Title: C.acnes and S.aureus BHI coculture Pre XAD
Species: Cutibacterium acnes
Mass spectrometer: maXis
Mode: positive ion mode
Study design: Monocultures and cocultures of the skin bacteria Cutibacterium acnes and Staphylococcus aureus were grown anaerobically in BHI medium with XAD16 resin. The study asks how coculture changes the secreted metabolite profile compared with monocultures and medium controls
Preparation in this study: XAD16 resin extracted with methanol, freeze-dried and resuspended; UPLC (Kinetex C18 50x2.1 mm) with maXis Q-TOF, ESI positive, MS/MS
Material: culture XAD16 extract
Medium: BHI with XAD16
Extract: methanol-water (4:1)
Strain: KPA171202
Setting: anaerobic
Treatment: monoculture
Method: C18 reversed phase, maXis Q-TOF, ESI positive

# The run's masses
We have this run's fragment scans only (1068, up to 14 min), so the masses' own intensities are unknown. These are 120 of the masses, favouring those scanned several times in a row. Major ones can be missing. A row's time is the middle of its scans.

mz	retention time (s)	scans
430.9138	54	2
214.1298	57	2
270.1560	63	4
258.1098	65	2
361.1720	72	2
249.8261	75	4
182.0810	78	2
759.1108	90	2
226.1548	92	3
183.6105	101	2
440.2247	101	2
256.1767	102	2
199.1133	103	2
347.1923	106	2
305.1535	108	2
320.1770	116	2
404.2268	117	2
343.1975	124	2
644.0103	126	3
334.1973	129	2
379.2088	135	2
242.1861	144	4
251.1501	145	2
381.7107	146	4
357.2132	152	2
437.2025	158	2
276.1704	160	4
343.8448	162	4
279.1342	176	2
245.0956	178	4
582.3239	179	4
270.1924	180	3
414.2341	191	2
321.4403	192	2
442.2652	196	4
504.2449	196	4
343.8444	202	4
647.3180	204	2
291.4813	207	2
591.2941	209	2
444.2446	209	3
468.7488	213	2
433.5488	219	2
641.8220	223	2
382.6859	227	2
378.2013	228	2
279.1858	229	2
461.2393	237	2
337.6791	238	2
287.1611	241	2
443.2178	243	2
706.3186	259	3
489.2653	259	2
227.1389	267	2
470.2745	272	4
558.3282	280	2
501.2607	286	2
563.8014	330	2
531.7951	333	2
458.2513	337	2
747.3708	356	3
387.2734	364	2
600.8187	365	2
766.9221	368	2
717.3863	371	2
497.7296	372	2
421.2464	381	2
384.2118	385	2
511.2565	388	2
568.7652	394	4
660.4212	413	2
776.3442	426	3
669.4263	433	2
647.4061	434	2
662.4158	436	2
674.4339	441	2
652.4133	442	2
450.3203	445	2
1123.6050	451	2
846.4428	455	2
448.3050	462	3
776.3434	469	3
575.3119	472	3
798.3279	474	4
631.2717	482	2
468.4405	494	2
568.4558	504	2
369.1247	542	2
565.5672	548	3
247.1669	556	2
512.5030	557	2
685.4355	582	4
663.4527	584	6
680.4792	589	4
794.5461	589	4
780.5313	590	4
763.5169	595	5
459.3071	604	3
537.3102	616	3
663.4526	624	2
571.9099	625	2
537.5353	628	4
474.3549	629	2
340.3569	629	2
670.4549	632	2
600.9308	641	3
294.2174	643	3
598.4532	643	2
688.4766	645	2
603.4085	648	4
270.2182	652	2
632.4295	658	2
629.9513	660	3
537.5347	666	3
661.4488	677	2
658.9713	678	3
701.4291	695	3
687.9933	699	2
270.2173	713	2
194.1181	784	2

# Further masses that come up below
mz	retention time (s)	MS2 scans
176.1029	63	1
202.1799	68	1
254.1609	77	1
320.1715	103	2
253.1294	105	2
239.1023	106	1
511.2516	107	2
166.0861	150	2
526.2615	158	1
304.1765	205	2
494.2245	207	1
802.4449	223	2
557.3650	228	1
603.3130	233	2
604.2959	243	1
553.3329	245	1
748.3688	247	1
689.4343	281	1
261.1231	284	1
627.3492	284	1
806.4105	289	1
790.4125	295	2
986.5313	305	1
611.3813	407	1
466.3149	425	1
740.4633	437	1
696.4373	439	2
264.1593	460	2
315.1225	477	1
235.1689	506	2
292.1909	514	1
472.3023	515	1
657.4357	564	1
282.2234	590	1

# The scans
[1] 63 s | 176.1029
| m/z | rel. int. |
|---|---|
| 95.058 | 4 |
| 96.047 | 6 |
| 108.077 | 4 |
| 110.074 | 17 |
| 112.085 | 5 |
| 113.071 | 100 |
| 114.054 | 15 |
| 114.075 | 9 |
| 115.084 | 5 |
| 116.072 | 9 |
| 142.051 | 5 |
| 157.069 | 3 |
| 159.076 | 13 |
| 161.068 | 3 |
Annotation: C6H13N3O3, seen as [M+H]+; assigned to Citrulline, NC(=O)NCCCC(N)C(=O)O. Estimated probability 0.93. Likely class: Carboxylic acids and derivatives.
Chance of each structure for C6H13N3O3 [M+H]+: Citrulline, NC(=O)NCCCC(N)C(=O)O (93%); other (7%)
Fragment ions: 113.071 C5H9N2O+ loss of CH5NO2; 114.054 C5H8NO2+ loss of CH6N2O; 116.072 C5H10NO2+ (*CCCC(N)C(=O)O); 159.076 C6H11N2O3+ loss of NH3

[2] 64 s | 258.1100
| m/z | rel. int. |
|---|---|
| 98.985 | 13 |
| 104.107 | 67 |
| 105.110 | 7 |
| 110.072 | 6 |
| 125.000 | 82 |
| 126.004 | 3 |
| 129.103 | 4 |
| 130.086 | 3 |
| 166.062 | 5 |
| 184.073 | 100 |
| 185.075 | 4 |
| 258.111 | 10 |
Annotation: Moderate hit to Glycero-3-phosphocholine, C[N+](C)(C)CCOP(=O)([O-])OCC(O)CO; C8H20NO6P as [M+H]+. The formula is firmer than the structure. (Glycerophospholipids).
Fragment ions: 98.985 H4O4P+ loss of C8H17NO2; 104.107 C5H14NO+ loss of C3H7O5P; 125.000 C2H6O4P+ loss of C6H15NO2; 166.062 C5H13NO3P+ loss of C3H8O3; 184.073 C5H15NO4P+ loss of C3H6O2; 258.111 precursor

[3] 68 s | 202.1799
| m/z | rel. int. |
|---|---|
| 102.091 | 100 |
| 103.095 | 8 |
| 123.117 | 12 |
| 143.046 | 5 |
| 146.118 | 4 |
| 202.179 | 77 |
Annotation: [M+H]+ of C11H23NO2; best candidate, uncertain: 4-Hydroxy-1-(2-hydroxyethyl)-2,2,6,6-tetramethylpiperidine, CC1(C)CC(O)CC(C)(C)N1CCO. Estimated probability 0.69. Likely class: Piperidines.
Chance of each structure for C11H23NO2 [M+H]+: 4-Hydroxy-1-(2-hydroxyethyl)-2,2,6,6-tetramethylpiperidine, CC1(C)CC(O)CC(C)(C)N1CCO (69%); 1-(2-hydroxyethyl)-2,2,5,6-tetramethylpiperidin-4-ol, CC1C(O)CC(C)(C)N(CCO)C1C (3%); other (28%)
Fragment ions: 102.091 C5H12NO+ loss of C6H12O; 123.117 C9H15+; 146.118 C7H16NO2+ loss of C4H8; 202.179 precursor

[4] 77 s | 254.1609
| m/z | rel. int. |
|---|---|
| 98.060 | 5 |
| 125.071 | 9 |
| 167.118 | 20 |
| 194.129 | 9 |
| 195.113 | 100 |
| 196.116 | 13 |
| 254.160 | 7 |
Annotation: [M+H]+ of C11H19N5O2; a weak lead is Verpacamide A, NC(N)=NCCCC1NC(=O)C2CCCN2C1=O or something close to it. Estimated probability 0.59. Likely class: Carboxylic acids and derivatives.
Fragment ions: 98.060 C5H8NO+ loss of C6H12N4O; 125.071 C6H9N2O+ loss of C5H11N3O; 167.118 C9H15N2O+ loss of C2H5N3O; 194.129 C10H16N3O+ loss of CH4N2O; 195.113 C10H15N2O2+ loss of CH5N3; 254.160 precursor

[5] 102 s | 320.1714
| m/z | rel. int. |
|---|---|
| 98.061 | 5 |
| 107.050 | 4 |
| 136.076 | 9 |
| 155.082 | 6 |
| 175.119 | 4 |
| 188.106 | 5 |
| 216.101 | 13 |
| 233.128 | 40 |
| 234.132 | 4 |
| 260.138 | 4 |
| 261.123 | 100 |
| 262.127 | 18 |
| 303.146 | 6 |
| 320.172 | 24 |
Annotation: [M+H]+ of C15H21N5O3; a weak lead is N=C(N)NCCCC1NC(=O)C(Cc2ccc(O)cc2)NC1=O or something close to it. Estimated probability 0.68.
Fragment ions: 98.061 C5H8NO+; 107.050 C7H7O+; 136.076 C8H10NO+ loss of C7H12N4O2; 155.082 C7H11N2O2+ loss of C8H11N3O; 216.101 C13H14NO2+ loss of C2H8N4O; 233.128 C13H17N2O2+ loss of C2H5N3O; 261.123 C14H17N2O3+ loss of CH5N3; 303.146 C15H19N4O3+ loss of NH3; 320.172 precursor

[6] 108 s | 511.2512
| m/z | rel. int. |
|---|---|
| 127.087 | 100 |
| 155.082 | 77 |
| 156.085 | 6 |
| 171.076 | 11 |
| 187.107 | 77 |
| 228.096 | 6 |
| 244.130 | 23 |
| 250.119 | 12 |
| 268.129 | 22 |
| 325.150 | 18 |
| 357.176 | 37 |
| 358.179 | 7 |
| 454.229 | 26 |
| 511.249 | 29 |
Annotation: [M+H]+ of C22H34N6O8; a weak lead is CC(NC(=O)C1CCCN1C(=O)CNC(=O)C1CC(O)CN1C(=O)C1CCCN1C(=O)CN)C(=O)O or something close to it. Estimated probability 0.57. Likely class: Polypeptides.
Fragment ions: 127.087 C6H11N2O+; 155.082 C7H11N2O2+; 171.076 C7H11N2O3+; 244.130 C10H18N3O4+; 250.119 C12H16N3O3+; 268.129 C12H18N3O4+; 325.150 C14H21N4O5+ loss of C8H14N2O3; 454.229 C20H32N5O7+ loss of C2H3NO; 511.249 precursor

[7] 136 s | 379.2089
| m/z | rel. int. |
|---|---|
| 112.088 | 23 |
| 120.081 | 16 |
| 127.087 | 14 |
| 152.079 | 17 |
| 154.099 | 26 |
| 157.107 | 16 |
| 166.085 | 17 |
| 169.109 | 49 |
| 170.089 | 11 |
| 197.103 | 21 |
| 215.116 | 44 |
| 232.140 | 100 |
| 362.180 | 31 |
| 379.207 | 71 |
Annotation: [M+H]+ of C17H26N6O4; probably Arg-Gly-Phe, NC(N)=NCCCC(N)C(=O)NCC(=O)NC(Cc1ccccc1)C(=O)O or a near isomer. Estimated probability 0.70. Likely class: Polypeptides.
Fragment ions: 112.088 C5H10N3+; 120.081 C8H10N+; 127.087 C6H11N2O+; 166.085 C7H10N4O+•; 169.109 C7H13N4O+; 197.103 C8H13N4O2+ loss of C9H14N2O2; 232.140 C8H18N5O3+ loss of C9H9NO; 362.180 C17H24N5O4+ loss of NH3; 379.207 precursor

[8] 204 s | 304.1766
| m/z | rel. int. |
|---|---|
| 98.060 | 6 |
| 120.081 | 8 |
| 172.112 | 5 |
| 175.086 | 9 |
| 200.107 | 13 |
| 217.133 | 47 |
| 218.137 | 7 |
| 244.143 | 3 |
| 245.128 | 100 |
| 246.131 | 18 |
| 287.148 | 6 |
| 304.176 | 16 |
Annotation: [M+H]+ of C15H21N5O2; probably N=C(N)NCCCC1NC(=O)C(Cc2ccccc2)NC1=O or a near isomer. Estimated probability 0.75. Likely class: Carboxylic acids and derivatives.
Fragment ions: 98.060 C5H8NO+; 120.081 C8H10N+ loss of C7H12N4O2; 172.112 C12H14N+ loss of C3H8N4O2; 175.086 C10H11N2O+ loss of C5H11N3O; 200.107 C13H14NO+ loss of C2H8N4O; 217.133 C13H17N2O+ loss of C2H5N3O; 245.128 C14H17N2O2+ loss of CH5N3; 304.176 precursor

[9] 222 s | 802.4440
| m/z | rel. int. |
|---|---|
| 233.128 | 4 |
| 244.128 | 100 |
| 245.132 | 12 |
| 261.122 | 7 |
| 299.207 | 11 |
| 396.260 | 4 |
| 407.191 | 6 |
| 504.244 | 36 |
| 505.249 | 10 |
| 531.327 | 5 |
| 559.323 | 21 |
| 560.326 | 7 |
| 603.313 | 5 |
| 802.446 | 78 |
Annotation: [M+H]+ of C38H59N9O10; a weak lead is CC(NC(=O)C(N)CCCCN)C(=O)NC(C(=O)N1CCCC1C(=O)NC(Cc1ccc(O)cc1)C(=O)N1CCCC1C(=O)NC(CCC(N)=O)C(=O)O)C(C)C or something close to it. Estimated probability 0.52. Likely class: Carboxylic acids and derivatives.

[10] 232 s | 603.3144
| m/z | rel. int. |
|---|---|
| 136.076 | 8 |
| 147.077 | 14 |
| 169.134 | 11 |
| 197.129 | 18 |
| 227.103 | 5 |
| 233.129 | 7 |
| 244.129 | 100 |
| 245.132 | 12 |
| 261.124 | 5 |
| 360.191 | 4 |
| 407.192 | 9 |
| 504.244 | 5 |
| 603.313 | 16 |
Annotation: [M+H]+ of C29H42N6O8; probably CC(C)C(N)C(=O)N1CCCC1C(=O)NC(Cc1ccc(O)cc1)C(=O)N1CCCC1C(=O)NC(CCC(N)=O)C(=O)O or a near isomer. Estimated probability 0.78.
Fragment ions: 136.076 C8H10NO+; 147.077 C5H11N2O3+; 169.134 C9H17N2O+; 197.129 C10H17N2O2+; 233.129 C13H17N2O2+; 244.129 C10H18N3O4+; 261.124 C14H17N2O3+; 504.244 C24H34N5O7+ loss of C5H9NO; 603.313 precursor

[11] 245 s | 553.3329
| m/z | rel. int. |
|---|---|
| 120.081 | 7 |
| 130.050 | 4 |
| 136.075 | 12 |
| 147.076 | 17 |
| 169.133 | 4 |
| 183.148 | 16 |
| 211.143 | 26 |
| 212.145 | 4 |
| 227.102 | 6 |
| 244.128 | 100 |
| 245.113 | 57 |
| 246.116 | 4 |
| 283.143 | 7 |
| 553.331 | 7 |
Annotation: [M+H]+ of C26H44N6O7; a weak lead is CC(C)CC(N)C(=O)N1CCCC1C(=O)NC(C(=O)N1CCCC1C(=O)NC(CCC(N)=O)C(=O)O)C(C)C or something close to it. Estimated probability 0.58.
Fragment ions: 120.081 C8H10N+; 147.076 C5H11N2O3+; 227.102 C10H15N2O4+; 245.113 C10H17N2O5+; 553.331 precursor

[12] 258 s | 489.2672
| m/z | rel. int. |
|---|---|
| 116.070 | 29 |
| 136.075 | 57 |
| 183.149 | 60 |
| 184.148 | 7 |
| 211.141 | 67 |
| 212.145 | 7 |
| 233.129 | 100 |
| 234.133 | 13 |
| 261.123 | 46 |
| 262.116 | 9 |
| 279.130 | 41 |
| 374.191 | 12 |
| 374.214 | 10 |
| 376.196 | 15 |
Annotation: [M+H]+ of C25H36N4O6; a weak lead is CC(C)CC(N)C(=O)N1CCCC1C(=O)NC(Cc1ccc(O)cc1)C(=O)N1CCCC1C(=O)O or something close to it. Estimated probability 0.52. Likely class: Polypeptides.
Chance of each structure for C25H36N4O6 [M+H]+: CC(C)CC(N)C(=O)N1CCCC1C(=O)NC(Cc1ccc(O)cc1)C(=O)N1CCCC1C(=O)O (34%); CCC(C)C(N)C(=O)N1CCCC1C(=O)NC(Cc1ccc(O)cc1)C(=O)N1CCCC1C(=O)O (in silico) (6%); other (60%)
Fragment ions: 116.070 C5H10NO2+; 136.075 C8H10NO+; 183.149 C10H19N2O+; 211.141 C6H19N4O4+; 233.129 C13H17N2O2+; 261.123 C14H17N2O3+; 279.130 C9H19N4O6+

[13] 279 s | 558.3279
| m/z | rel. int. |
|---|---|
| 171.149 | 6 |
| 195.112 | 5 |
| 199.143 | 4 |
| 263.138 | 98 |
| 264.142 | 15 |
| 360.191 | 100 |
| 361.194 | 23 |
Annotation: [M+H]+ of C29H43N5O6; probably CC(C)C(N)C(=O)NC(C(=O)N1CCCC1C(=O)N1CCCC1C(=O)NC(Cc1ccccc1)C(=O)O)C(C)C or a near isomer. Estimated probability 0.79. Likely class: Polypeptides.
Fragment ions: 171.149 C9H19N2O+; 195.112 C10H15N2O2+; 199.143 C10H19N2O2+; 263.138 C14H19N2O3+

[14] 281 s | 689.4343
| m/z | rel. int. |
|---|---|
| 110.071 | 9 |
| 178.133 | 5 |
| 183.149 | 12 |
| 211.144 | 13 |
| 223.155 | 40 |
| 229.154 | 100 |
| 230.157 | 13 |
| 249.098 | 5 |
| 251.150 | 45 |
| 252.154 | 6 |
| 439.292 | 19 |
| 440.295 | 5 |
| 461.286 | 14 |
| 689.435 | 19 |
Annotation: [M+H]+ of C34H56N8O7; a weak lead is CC(C)CC(NC(=O)C1CCCN1C(=O)C(CC(C)C)NC(=O)C1CCCN1C(=O)C(CC(C)C)NC(=O)C(N)Cc1cnc[nH]1)C(=O)O or something close to it. Estimated probability 0.51.
Chance of each structure for C34H56N8O7 [M+H]+: CC(C)CC(NC(=O)C1CCCN1C(=O)C(CC(C)C)NC(=O)C1CCCN1C(=O)C(CC(C)C)NC(=O)C(N)Cc1cnc[nH]1)C(=O)O (31%); CC(C)CC(N)C(=O)NC(Cc1cnc[nH]1)C(=O)NC(CC(C)C)C(=O)N1CCCC1C(=O)NC(CC(C)C)C(=O)N1CCCC1C(=O)O (4%); other (65%)
Fragment ions: 110.071 C5H8N3+; 178.133 C10H16N3+; 183.149 C10H19N2O+; 211.144 C11H19N2O2+; 229.154 C11H21N2O3+; 689.435 precursor

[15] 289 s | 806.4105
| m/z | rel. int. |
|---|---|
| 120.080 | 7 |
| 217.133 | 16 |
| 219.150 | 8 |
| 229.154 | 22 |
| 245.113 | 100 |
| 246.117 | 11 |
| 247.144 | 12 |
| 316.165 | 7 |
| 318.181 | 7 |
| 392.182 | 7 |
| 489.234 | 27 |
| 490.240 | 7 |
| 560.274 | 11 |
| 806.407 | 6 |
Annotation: [M+H]+ of C41H55N7O10; a weak lead is CC(NC(=O)C(NC(=O)C(N)Cc1ccccc1)C(C)C)C(=O)N1CCCC1C(=O)NC(Cc1ccccc1)C(=O)N1CCCC1C(=O)NC(CCC(=O)O)C(=O)O or something close to it. Estimated probability 0.60. Likely class: Carboxylic acids and derivatives.
Fragment ions: 120.080 C8H10N+; 217.133 C13H17N2O+; 219.150 C13H19N2O+; 229.154 C11H21N2O3+; 247.144 C14H19N2O2+; 316.165 C17H22N3O3+; 318.181 C17H24N3O3+; 806.407 precursor

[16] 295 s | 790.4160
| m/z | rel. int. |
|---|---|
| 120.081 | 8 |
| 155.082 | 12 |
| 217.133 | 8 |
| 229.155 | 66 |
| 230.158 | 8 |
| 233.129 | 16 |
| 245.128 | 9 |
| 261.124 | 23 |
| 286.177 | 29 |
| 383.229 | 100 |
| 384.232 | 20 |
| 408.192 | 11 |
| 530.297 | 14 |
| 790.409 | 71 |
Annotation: [M+H]+ of C41H55N7O9; probably CCC(C)C(NC(=O)C1CCCN1C(=O)CNC(=O)C1CCCN1C(=O)C(Cc1ccccc1)NC(=O)C1CCCN1C(=O)C(N)Cc1ccc(O)cc1)C(=O)O or a near isomer. Estimated probability 0.73.
Fragment ions: 120.081 C8H10N+; 155.082 C7H11N2O2+; 217.133 C13H17N2O+; 229.155 C11H21N2O3+; 233.129 C13H17N2O2+; 245.128 C14H17N2O2+; 261.124 C14H17N2O3+; 790.409 precursor

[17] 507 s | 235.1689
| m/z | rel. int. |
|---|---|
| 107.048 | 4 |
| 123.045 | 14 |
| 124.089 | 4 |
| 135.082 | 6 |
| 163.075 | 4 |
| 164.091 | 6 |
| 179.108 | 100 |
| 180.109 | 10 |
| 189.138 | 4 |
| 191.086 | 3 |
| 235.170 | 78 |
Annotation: [M+H]+ of C15H22O2, probably 3,5-Ditert-butyl-4-hydroxybenzaldehyde, CC(C)(C)c1cc(C=O)cc(C(C)(C)C)c1O. Estimated probability 0.89.
Chance of each structure for C15H22O2 [M+H]+: 3,5-Ditert-butyl-4-hydroxybenzaldehyde, CC(C)(C)c1cc(C=O)cc(C(C)(C)C)c1O (89%); 3,5-Di-tert-butylsalicylaldehyde, CC(C)(C)c1cc(C=O)c(O)c(C(C)(C)C)c1 (5%); other (6%)
Fragment ions: 123.045 C7H7O2+ loss of C8H16; 163.075 C10H11O2+ loss of C5H12; 179.108 C11H15O2+ (*c1cc(C=O)cc(C(C)(C)C)c1O); 235.170 precursor

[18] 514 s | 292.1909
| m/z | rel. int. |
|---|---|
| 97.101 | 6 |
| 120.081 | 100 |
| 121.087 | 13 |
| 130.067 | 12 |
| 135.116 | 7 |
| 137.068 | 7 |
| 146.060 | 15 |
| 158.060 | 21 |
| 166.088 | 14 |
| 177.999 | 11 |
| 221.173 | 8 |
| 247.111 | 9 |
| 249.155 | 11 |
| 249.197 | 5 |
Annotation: [M+H]+ of C17H25NO3; a weak lead is Phe-C8:0, CCCCCCCC(=O)NC(Cc1ccccc1)C(=O)O or something close to it. Estimated probability 0.51.
Chance of each structure for C17H25NO3 [M+H]+: Phe-C8:0, CCCCCCCC(=O)NC(Cc1ccccc1)C(=O)O (17%); other (83%)
Fragment ions: 97.101 C7H13+ loss of C10H13NO3; 120.081 C8H10N+ loss of C9H16O3; 146.060 C9H8NO+ loss of C8H18O2; 158.060 C10H8NO+

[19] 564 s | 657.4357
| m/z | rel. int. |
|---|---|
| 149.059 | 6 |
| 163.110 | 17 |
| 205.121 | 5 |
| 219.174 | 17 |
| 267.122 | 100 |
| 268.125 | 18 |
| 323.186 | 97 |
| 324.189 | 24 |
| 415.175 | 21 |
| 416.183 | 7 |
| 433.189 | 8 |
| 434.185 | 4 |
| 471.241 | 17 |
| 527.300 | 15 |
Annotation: [M+H]+ of C39H60O8; best candidate, uncertain: CC(C)(C)c1cc(CCC(=O)OCC(CO)(CO)COC(=O)CCc2cc(C(C)(C)C)c(O)c(C(C)(C)C)c2)cc(C(C)(C)C)c1O. Estimated probability 0.65. Likely class: Benzene and substituted derivatives.
Chance of each structure for C39H60O8 [M+H]+: CC(C)(C)c1cc(CCC(=O)OCC(CO)(CO)COC(=O)CCc2cc(C(C)(C)C)c(O)c(C(C)(C)C)c2)cc(C(C)(C)C)c1O (65%); CC(C)(C)c1cc(CCC(=O)OCC(C)(COC(=O)CCc2cc(C(C)(C)C)c(O)c(C(C)(C)C)c2)C(O)O)cc(C(C)(C)C)c1O (7%); other (28%)
Fragment ions: 149.059 C9H9O2+; 205.121 C13H17O2+; 219.174 C15H23O+; 267.122 C14H19O5+; 323.186 C18H27O5+; 415.175 C23H27O7+; 433.189 C23H29O8+; 471.241 C27H35O7+ loss of C12H26O; 527.300 C31H43O7+ loss of C8H18O

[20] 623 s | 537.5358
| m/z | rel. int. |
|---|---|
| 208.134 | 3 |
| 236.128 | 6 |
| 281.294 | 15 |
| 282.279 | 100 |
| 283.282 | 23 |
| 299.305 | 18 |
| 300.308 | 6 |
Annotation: [M+H]+ of C34H68N2O2; a weak lead is N-[2-(hexadecanoylamino)ethyl]hexadecanamide, CCCCCCCCCCCCCCCC(=O)NCCNC(=O)CCCCCCCCCCCCCCC or something close to it. A better scan would help confirm this. Estimated probability 0.68.
Fragment ions: 281.294 C18H37N2+; 282.279 C18H36NO+; 299.305 C18H39N2O+

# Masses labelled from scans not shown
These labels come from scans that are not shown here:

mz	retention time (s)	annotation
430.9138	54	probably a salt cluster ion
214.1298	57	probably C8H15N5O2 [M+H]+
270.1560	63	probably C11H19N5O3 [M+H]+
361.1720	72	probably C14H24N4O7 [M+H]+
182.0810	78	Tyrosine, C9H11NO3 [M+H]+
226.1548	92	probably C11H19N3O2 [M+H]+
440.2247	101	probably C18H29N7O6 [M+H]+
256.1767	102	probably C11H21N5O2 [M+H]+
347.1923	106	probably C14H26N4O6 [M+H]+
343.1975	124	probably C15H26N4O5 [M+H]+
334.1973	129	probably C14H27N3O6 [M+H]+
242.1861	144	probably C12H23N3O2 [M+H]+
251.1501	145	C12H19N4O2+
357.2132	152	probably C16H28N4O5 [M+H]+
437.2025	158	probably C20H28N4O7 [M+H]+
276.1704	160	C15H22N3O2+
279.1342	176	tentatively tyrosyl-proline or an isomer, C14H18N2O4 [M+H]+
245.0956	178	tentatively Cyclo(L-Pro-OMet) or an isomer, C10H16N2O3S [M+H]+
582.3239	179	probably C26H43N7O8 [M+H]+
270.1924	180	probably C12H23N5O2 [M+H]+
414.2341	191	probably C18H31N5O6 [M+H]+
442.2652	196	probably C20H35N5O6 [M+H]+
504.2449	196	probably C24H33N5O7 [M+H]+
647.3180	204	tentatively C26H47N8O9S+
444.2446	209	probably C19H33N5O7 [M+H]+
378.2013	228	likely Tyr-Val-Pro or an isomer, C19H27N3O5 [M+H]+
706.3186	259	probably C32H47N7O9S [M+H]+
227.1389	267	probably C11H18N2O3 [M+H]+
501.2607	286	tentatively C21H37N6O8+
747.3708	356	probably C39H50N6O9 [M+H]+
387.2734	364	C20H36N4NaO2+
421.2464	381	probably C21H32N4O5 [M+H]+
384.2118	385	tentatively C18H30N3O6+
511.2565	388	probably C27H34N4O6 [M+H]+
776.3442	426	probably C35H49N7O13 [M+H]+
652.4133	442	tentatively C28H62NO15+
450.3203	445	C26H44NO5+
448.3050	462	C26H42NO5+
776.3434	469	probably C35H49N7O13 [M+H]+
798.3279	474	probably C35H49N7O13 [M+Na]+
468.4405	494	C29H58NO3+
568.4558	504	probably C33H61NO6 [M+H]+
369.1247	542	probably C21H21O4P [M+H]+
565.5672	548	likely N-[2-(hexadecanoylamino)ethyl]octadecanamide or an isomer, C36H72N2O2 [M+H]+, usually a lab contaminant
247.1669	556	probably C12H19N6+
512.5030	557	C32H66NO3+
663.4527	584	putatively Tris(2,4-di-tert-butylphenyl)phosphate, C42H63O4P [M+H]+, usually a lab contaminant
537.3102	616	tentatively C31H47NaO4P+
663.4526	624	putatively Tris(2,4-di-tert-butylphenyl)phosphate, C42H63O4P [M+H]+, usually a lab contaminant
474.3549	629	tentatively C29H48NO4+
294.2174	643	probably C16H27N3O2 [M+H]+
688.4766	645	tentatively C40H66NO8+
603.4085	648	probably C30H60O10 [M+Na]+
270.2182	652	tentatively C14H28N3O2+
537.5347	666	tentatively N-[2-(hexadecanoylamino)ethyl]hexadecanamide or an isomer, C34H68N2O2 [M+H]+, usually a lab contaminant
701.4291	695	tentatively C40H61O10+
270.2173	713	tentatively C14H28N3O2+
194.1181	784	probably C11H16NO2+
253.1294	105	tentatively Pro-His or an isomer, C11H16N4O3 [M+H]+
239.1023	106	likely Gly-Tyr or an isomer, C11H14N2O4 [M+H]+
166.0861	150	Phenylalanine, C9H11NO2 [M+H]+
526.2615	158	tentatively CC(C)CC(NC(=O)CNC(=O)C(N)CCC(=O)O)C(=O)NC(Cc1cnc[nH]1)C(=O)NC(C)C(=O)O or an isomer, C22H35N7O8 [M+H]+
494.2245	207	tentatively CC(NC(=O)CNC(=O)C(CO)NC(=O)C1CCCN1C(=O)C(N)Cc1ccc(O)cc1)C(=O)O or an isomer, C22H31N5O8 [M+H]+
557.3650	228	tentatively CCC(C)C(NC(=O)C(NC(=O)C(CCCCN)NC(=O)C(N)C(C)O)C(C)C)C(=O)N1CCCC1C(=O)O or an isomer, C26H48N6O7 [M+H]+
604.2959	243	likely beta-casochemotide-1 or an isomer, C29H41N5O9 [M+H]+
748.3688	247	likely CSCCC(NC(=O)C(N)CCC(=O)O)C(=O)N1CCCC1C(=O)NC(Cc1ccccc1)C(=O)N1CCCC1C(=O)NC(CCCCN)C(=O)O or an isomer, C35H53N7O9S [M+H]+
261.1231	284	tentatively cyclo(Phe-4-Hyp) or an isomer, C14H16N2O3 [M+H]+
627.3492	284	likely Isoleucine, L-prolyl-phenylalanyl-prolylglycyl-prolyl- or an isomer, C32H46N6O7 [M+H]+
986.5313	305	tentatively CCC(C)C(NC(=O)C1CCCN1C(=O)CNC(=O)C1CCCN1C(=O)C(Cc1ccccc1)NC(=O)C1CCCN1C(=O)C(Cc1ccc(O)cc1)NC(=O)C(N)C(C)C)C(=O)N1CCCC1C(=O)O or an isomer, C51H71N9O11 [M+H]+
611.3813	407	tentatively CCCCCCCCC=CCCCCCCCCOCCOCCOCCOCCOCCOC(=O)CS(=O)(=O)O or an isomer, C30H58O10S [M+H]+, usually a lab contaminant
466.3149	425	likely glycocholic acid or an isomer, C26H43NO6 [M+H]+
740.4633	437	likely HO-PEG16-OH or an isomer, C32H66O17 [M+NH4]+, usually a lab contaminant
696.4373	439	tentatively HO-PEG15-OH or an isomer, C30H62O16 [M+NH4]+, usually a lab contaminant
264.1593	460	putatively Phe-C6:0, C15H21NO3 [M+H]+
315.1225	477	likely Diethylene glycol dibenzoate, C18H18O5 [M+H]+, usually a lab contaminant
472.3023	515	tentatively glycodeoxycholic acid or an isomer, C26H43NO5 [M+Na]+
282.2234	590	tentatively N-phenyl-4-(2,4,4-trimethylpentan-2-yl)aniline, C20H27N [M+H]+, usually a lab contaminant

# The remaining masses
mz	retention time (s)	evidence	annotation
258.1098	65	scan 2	tentatively Glycero-3-phosphocholine or an isomer, C8H20NO6P [M+H]+
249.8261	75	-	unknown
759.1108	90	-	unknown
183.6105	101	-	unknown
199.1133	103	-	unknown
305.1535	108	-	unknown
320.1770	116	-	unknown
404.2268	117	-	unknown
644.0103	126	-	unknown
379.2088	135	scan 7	likely Arg-Gly-Phe or an isomer, C17H26N6O4 [M+H]+
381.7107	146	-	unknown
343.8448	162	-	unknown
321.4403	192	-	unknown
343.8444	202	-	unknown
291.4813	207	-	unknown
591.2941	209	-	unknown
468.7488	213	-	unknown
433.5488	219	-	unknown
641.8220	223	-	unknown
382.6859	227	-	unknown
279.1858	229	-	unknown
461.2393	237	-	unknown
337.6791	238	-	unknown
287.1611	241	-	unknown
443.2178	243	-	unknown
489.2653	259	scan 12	tentatively CC(C)CC(N)C(=O)N1CCCC1C(=O)NC(Cc1ccc(O)cc1)C(=O)N1CCCC1C(=O)O or an isomer, C25H36N4O6 [M+H]+
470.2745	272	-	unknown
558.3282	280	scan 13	likely CC(C)C(N)C(=O)NC(C(=O)N1CCCC1C(=O)N1CCCC1C(=O)NC(Cc1ccccc1)C(=O)O)C(C)C or an isomer, C29H43N5O6 [M+H]+
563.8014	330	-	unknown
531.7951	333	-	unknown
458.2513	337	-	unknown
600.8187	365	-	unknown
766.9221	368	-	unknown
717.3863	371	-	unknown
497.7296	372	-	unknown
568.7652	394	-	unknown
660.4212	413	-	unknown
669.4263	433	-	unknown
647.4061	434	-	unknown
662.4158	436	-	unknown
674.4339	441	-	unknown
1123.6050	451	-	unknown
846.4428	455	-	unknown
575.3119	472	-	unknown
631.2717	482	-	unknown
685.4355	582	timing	probably [M+Na]+ of the molecule that gives 663.4527 (putatively Tris(2,4-di-tert-butylphenyl)phosphate), usually a lab contaminant
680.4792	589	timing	probably [M+NH4]+ of the molecule that gives 663.4527 (putatively Tris(2,4-di-tert-butylphenyl)phosphate), usually a lab contaminant
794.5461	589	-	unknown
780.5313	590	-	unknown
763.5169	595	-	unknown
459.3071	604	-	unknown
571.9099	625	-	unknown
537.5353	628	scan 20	tentatively N-[2-(hexadecanoylamino)ethyl]hexadecanamide or an isomer, C34H68N2O2 [M+H]+, usually a lab contaminant
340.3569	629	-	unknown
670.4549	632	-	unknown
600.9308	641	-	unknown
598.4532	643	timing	probably [M+NH4]+ of the molecule that gives 603.4085 (C30H60O10)
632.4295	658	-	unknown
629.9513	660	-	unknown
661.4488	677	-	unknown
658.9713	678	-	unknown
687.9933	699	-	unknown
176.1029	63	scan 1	Citrulline, C6H13N3O3 [M+H]+
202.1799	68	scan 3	tentatively 4-Hydroxy-1-(2-hydroxyethyl)-2,2,6,6-tetramethylpiperidine, C11H23NO2 [M+H]+, usually a lab contaminant
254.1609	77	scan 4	tentatively Verpacamide A or an isomer, C11H19N5O2 [M+H]+
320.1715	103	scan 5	tentatively N=C(N)NCCCC1NC(=O)C(Cc2ccc(O)cc2)NC1=O or an isomer, C15H21N5O3 [M+H]+
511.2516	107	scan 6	tentatively CC(NC(=O)C1CCCN1C(=O)CNC(=O)C1CC(O)CN1C(=O)C1CCCN1C(=O)CN)C(=O)O or an isomer, C22H34N6O8 [M+H]+
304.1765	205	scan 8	likely N=C(N)NCCCC1NC(=O)C(Cc2ccccc2)NC1=O or an isomer, C15H21N5O2 [M+H]+
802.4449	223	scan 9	tentatively CC(NC(=O)C(N)CCCCN)C(=O)NC(C(=O)N1CCCC1C(=O)NC(Cc1ccc(O)cc1)C(=O)N1CCCC1C(=O)NC(CCC(N)=O)C(=O)O)C(C)C or an isomer, C38H59N9O10 [M+H]+
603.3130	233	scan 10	likely CC(C)C(N)C(=O)N1CCCC1C(=O)NC(Cc1ccc(O)cc1)C(=O)N1CCCC1C(=O)NC(CCC(N)=O)C(=O)O or an isomer, C29H42N6O8 [M+H]+
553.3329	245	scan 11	tentatively CC(C)CC(N)C(=O)N1CCCC1C(=O)NC(C(=O)N1CCCC1C(=O)NC(CCC(N)=O)C(=O)O)C(C)C or an isomer, C26H44N6O7 [M+H]+
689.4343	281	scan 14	tentatively CC(C)CC(NC(=O)C1CCCN1C(=O)C(CC(C)C)NC(=O)C1CCCN1C(=O)C(CC(C)C)NC(=O)C(N)Cc1cnc[nH]1)C(=O)O or an isomer, C34H56N8O7 [M+H]+
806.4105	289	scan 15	tentatively CC(NC(=O)C(NC(=O)C(N)Cc1ccccc1)C(C)C)C(=O)N1CCCC1C(=O)NC(Cc1ccccc1)C(=O)N1CCCC1C(=O)NC(CCC(=O)O)C(=O)O or an isomer, C41H55N7O10 [M+H]+
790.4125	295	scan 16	likely CCC(C)C(NC(=O)C1CCCN1C(=O)CNC(=O)C1CCCN1C(=O)C(Cc1ccccc1)NC(=O)C1CCCN1C(=O)C(N)Cc1ccc(O)cc1)C(=O)O or an isomer, C41H55N7O9 [M+H]+
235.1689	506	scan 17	likely 3,5-Ditert-butyl-4-hydroxybenzaldehyde, C15H22O2 [M+H]+, usually a lab contaminant
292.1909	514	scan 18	tentatively Phe-C8:0 or an isomer, C17H25NO3 [M+H]+
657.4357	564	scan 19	tentatively CC(C)(C)c1cc(CCC(=O)OCC(CO)(CO)COC(=O)CCc2cc(C(C)(C)C)c(O)c(C(C)(C)C)c2)cc(C(C)(C)C)c1O, C39H60O8 [M+H]+, usually a lab contaminant

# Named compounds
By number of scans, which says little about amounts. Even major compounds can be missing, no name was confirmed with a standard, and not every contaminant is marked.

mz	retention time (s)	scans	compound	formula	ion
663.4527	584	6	putatively Tris(2,4-di-tert-butylphenyl)phosphate, usually a lab contaminant	C42H63O4P	[M+H]+
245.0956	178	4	tentatively Cyclo(L-Pro-OMet) or an isomer	C10H16N2O3S	[M+H]+
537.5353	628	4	tentatively N-[2-(hexadecanoylamino)ethyl]hexadecanamide or an isomer, usually a lab contaminant	C34H68N2O2	[M+H]+
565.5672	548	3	likely N-[2-(hexadecanoylamino)ethyl]octadecanamide or an isomer, usually a lab contaminant	C36H72N2O2	[M+H]+
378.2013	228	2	likely Tyr-Val-Pro or an isomer	C19H27N3O5	[M+H]+
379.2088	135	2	likely Arg-Gly-Phe or an isomer	C17H26N6O4	[M+H]+
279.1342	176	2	tentatively tyrosyl-proline or an isomer	C14H18N2O4	[M+H]+
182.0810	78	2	Tyrosine	C9H11NO3	[M+H]+
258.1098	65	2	tentatively Glycero-3-phosphocholine or an isomer	C8H20NO6P	[M+H]+
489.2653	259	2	tentatively CC(C)CC(N)C(=O)N1CCCC1C(=O)NC(Cc1ccc(O)cc1)C(=O)N1CCCC1C(=O)O or an isomer	C25H36N4O6	[M+H]+
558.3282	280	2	likely CC(C)C(N)C(=O)NC(C(=O)N1CCCC1C(=O)N1CCCC1C(=O)NC(Cc1ccccc1)C(=O)O)C(C)C or an isomer	C29H43N5O6	[M+H]+
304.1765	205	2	likely N=C(N)NCCCC1NC(=O)C(Cc2ccccc2)NC1=O or an isomer	C15H21N5O2	[M+H]+
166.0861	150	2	Phenylalanine	C9H11NO2	[M+H]+
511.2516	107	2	tentatively CC(NC(=O)C1CCCN1C(=O)CNC(=O)C1CC(O)CN1C(=O)C1CCCN1C(=O)CN)C(=O)O or an isomer	C22H34N6O8	[M+H]+
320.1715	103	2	tentatively N=C(N)NCCCC1NC(=O)C(Cc2ccc(O)cc2)NC1=O or an isomer	C15H21N5O3	[M+H]+
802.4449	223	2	tentatively CC(NC(=O)C(N)CCCCN)C(=O)NC(C(=O)N1CCCC1C(=O)NC(Cc1ccc(O)cc1)C(=O)N1CCCC1C(=O)NC(CCC(N)=O)C(=O)O)C(C)C or an isomer	C38H59N9O10	[M+H]+
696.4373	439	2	tentatively HO-PEG15-OH or an isomer, usually a lab contaminant	C30H62O16	[M+NH4]+
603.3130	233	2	likely CC(C)C(N)C(=O)N1CCCC1C(=O)NC(Cc1ccc(O)cc1)C(=O)N1CCCC1C(=O)NC(CCC(N)=O)C(=O)O or an isomer	C29H42N6O8	[M+H]+
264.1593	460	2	putatively Phe-C6:0	C15H21NO3	[M+H]+
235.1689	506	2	likely 3,5-Ditert-butyl-4-hydroxybenzaldehyde, usually a lab contaminant	C15H22O2	[M+H]+
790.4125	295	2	likely CCC(C)C(NC(=O)C1CCCN1C(=O)CNC(=O)C1CCCN1C(=O)C(Cc1ccccc1)NC(=O)C1CCCN1C(=O)C(N)Cc1ccc(O)cc1)C(=O)O or an isomer	C41H55N7O9	[M+H]+
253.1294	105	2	tentatively Pro-His or an isomer	C11H16N4O3	[M+H]+
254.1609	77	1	tentatively Verpacamide A or an isomer	C11H19N5O2	[M+H]+
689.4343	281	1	tentatively CC(C)CC(NC(=O)C1CCCN1C(=O)C(CC(C)C)NC(=O)C1CCCN1C(=O)C(CC(C)C)NC(=O)C(N)Cc1cnc[nH]1)C(=O)O or an isomer	C34H56N8O7	[M+H]+
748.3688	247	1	likely CSCCC(NC(=O)C(N)CCC(=O)O)C(=O)N1CCCC1C(=O)NC(Cc1ccccc1)C(=O)N1CCCC1C(=O)NC(CCCCN)C(=O)O or an isomer	C35H53N7O9S	[M+H]+
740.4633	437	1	likely HO-PEG16-OH or an isomer, usually a lab contaminant	C32H66O17	[M+NH4]+
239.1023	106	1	likely Gly-Tyr or an isomer	C11H14N2O4	[M+H]+
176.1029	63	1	Citrulline	C6H13N3O3	[M+H]+
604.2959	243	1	likely beta-casochemotide-1 or an isomer	C29H41N5O9	[M+H]+
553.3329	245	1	tentatively CC(C)CC(N)C(=O)N1CCCC1C(=O)NC(C(=O)N1CCCC1C(=O)NC(CCC(N)=O)C(=O)O)C(C)C or an isomer	C26H44N6O7	[M+H]+
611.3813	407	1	tentatively CCCCCCCCC=CCCCCCCCCOCCOCCOCCOCCOCCOC(=O)CS(=O)(=O)O or an isomer, usually a lab contaminant	C30H58O10S	[M+H]+
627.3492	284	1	likely Isoleucine, L-prolyl-phenylalanyl-prolylglycyl-prolyl- or an isomer	C32H46N6O7	[M+H]+
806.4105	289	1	tentatively CC(NC(=O)C(NC(=O)C(N)Cc1ccccc1)C(C)C)C(=O)N1CCCC1C(=O)NC(Cc1ccccc1)C(=O)N1CCCC1C(=O)NC(CCC(=O)O)C(=O)O or an isomer	C41H55N7O10	[M+H]+
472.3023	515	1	tentatively glycodeoxycholic acid or an isomer	C26H43NO5	[M+Na]+
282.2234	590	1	tentatively N-phenyl-4-(2,4,4-trimethylpentan-2-yl)aniline, usually a lab contaminant	C20H27N	[M+H]+
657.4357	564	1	tentatively CC(C)(C)c1cc(CCC(=O)OCC(CO)(CO)COC(=O)CCc2cc(C(C)(C)C)c(O)c(C(C)(C)C)c2)cc(C(C)(C)C)c1O, usually a lab contaminant	C39H60O8	[M+H]+
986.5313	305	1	tentatively CCC(C)C(NC(=O)C1CCCN1C(=O)CNC(=O)C1CCCN1C(=O)C(Cc1ccccc1)NC(=O)C1CCCN1C(=O)C(Cc1ccc(O)cc1)NC(=O)C(N)C(C)C)C(=O)N1CCCC1C(=O)O or an isomer	C51H71N9O11	[M+H]+
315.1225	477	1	likely Diethylene glycol dibenzoate, usually a lab contaminant	C18H18O5	[M+H]+
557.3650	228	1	tentatively CCC(C)C(NC(=O)C(NC(=O)C(CCCCN)NC(=O)C(N)C(C)O)C(C)C)C(=O)N1CCCC1C(=O)O or an isomer	C26H48N6O7	[M+H]+
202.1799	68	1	tentatively 4-Hydroxy-1-(2-hydroxyethyl)-2,2,6,6-tetramethylpiperidine, usually a lab contaminant	C11H23NO2	[M+H]+
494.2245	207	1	tentatively CC(NC(=O)CNC(=O)C(CO)NC(=O)C1CCCN1C(=O)C(N)Cc1ccc(O)cc1)C(=O)O or an isomer	C22H31N5O8	[M+H]+
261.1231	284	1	tentatively cyclo(Phe-4-Hyp) or an isomer	C14H16N2O3	[M+H]+
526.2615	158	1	tentatively CC(C)CC(NC(=O)CNC(=O)C(N)CCC(=O)O)C(=O)NC(Cc1cnc[nH]1)C(=O)NC(C)C(=O)O or an isomer	C22H35N7O8	[M+H]+
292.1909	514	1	tentatively Phe-C8:0 or an isomer	C17H25NO3	[M+H]+
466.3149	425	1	likely glycocholic acid or an isomer	C26H43NO6	[M+H]+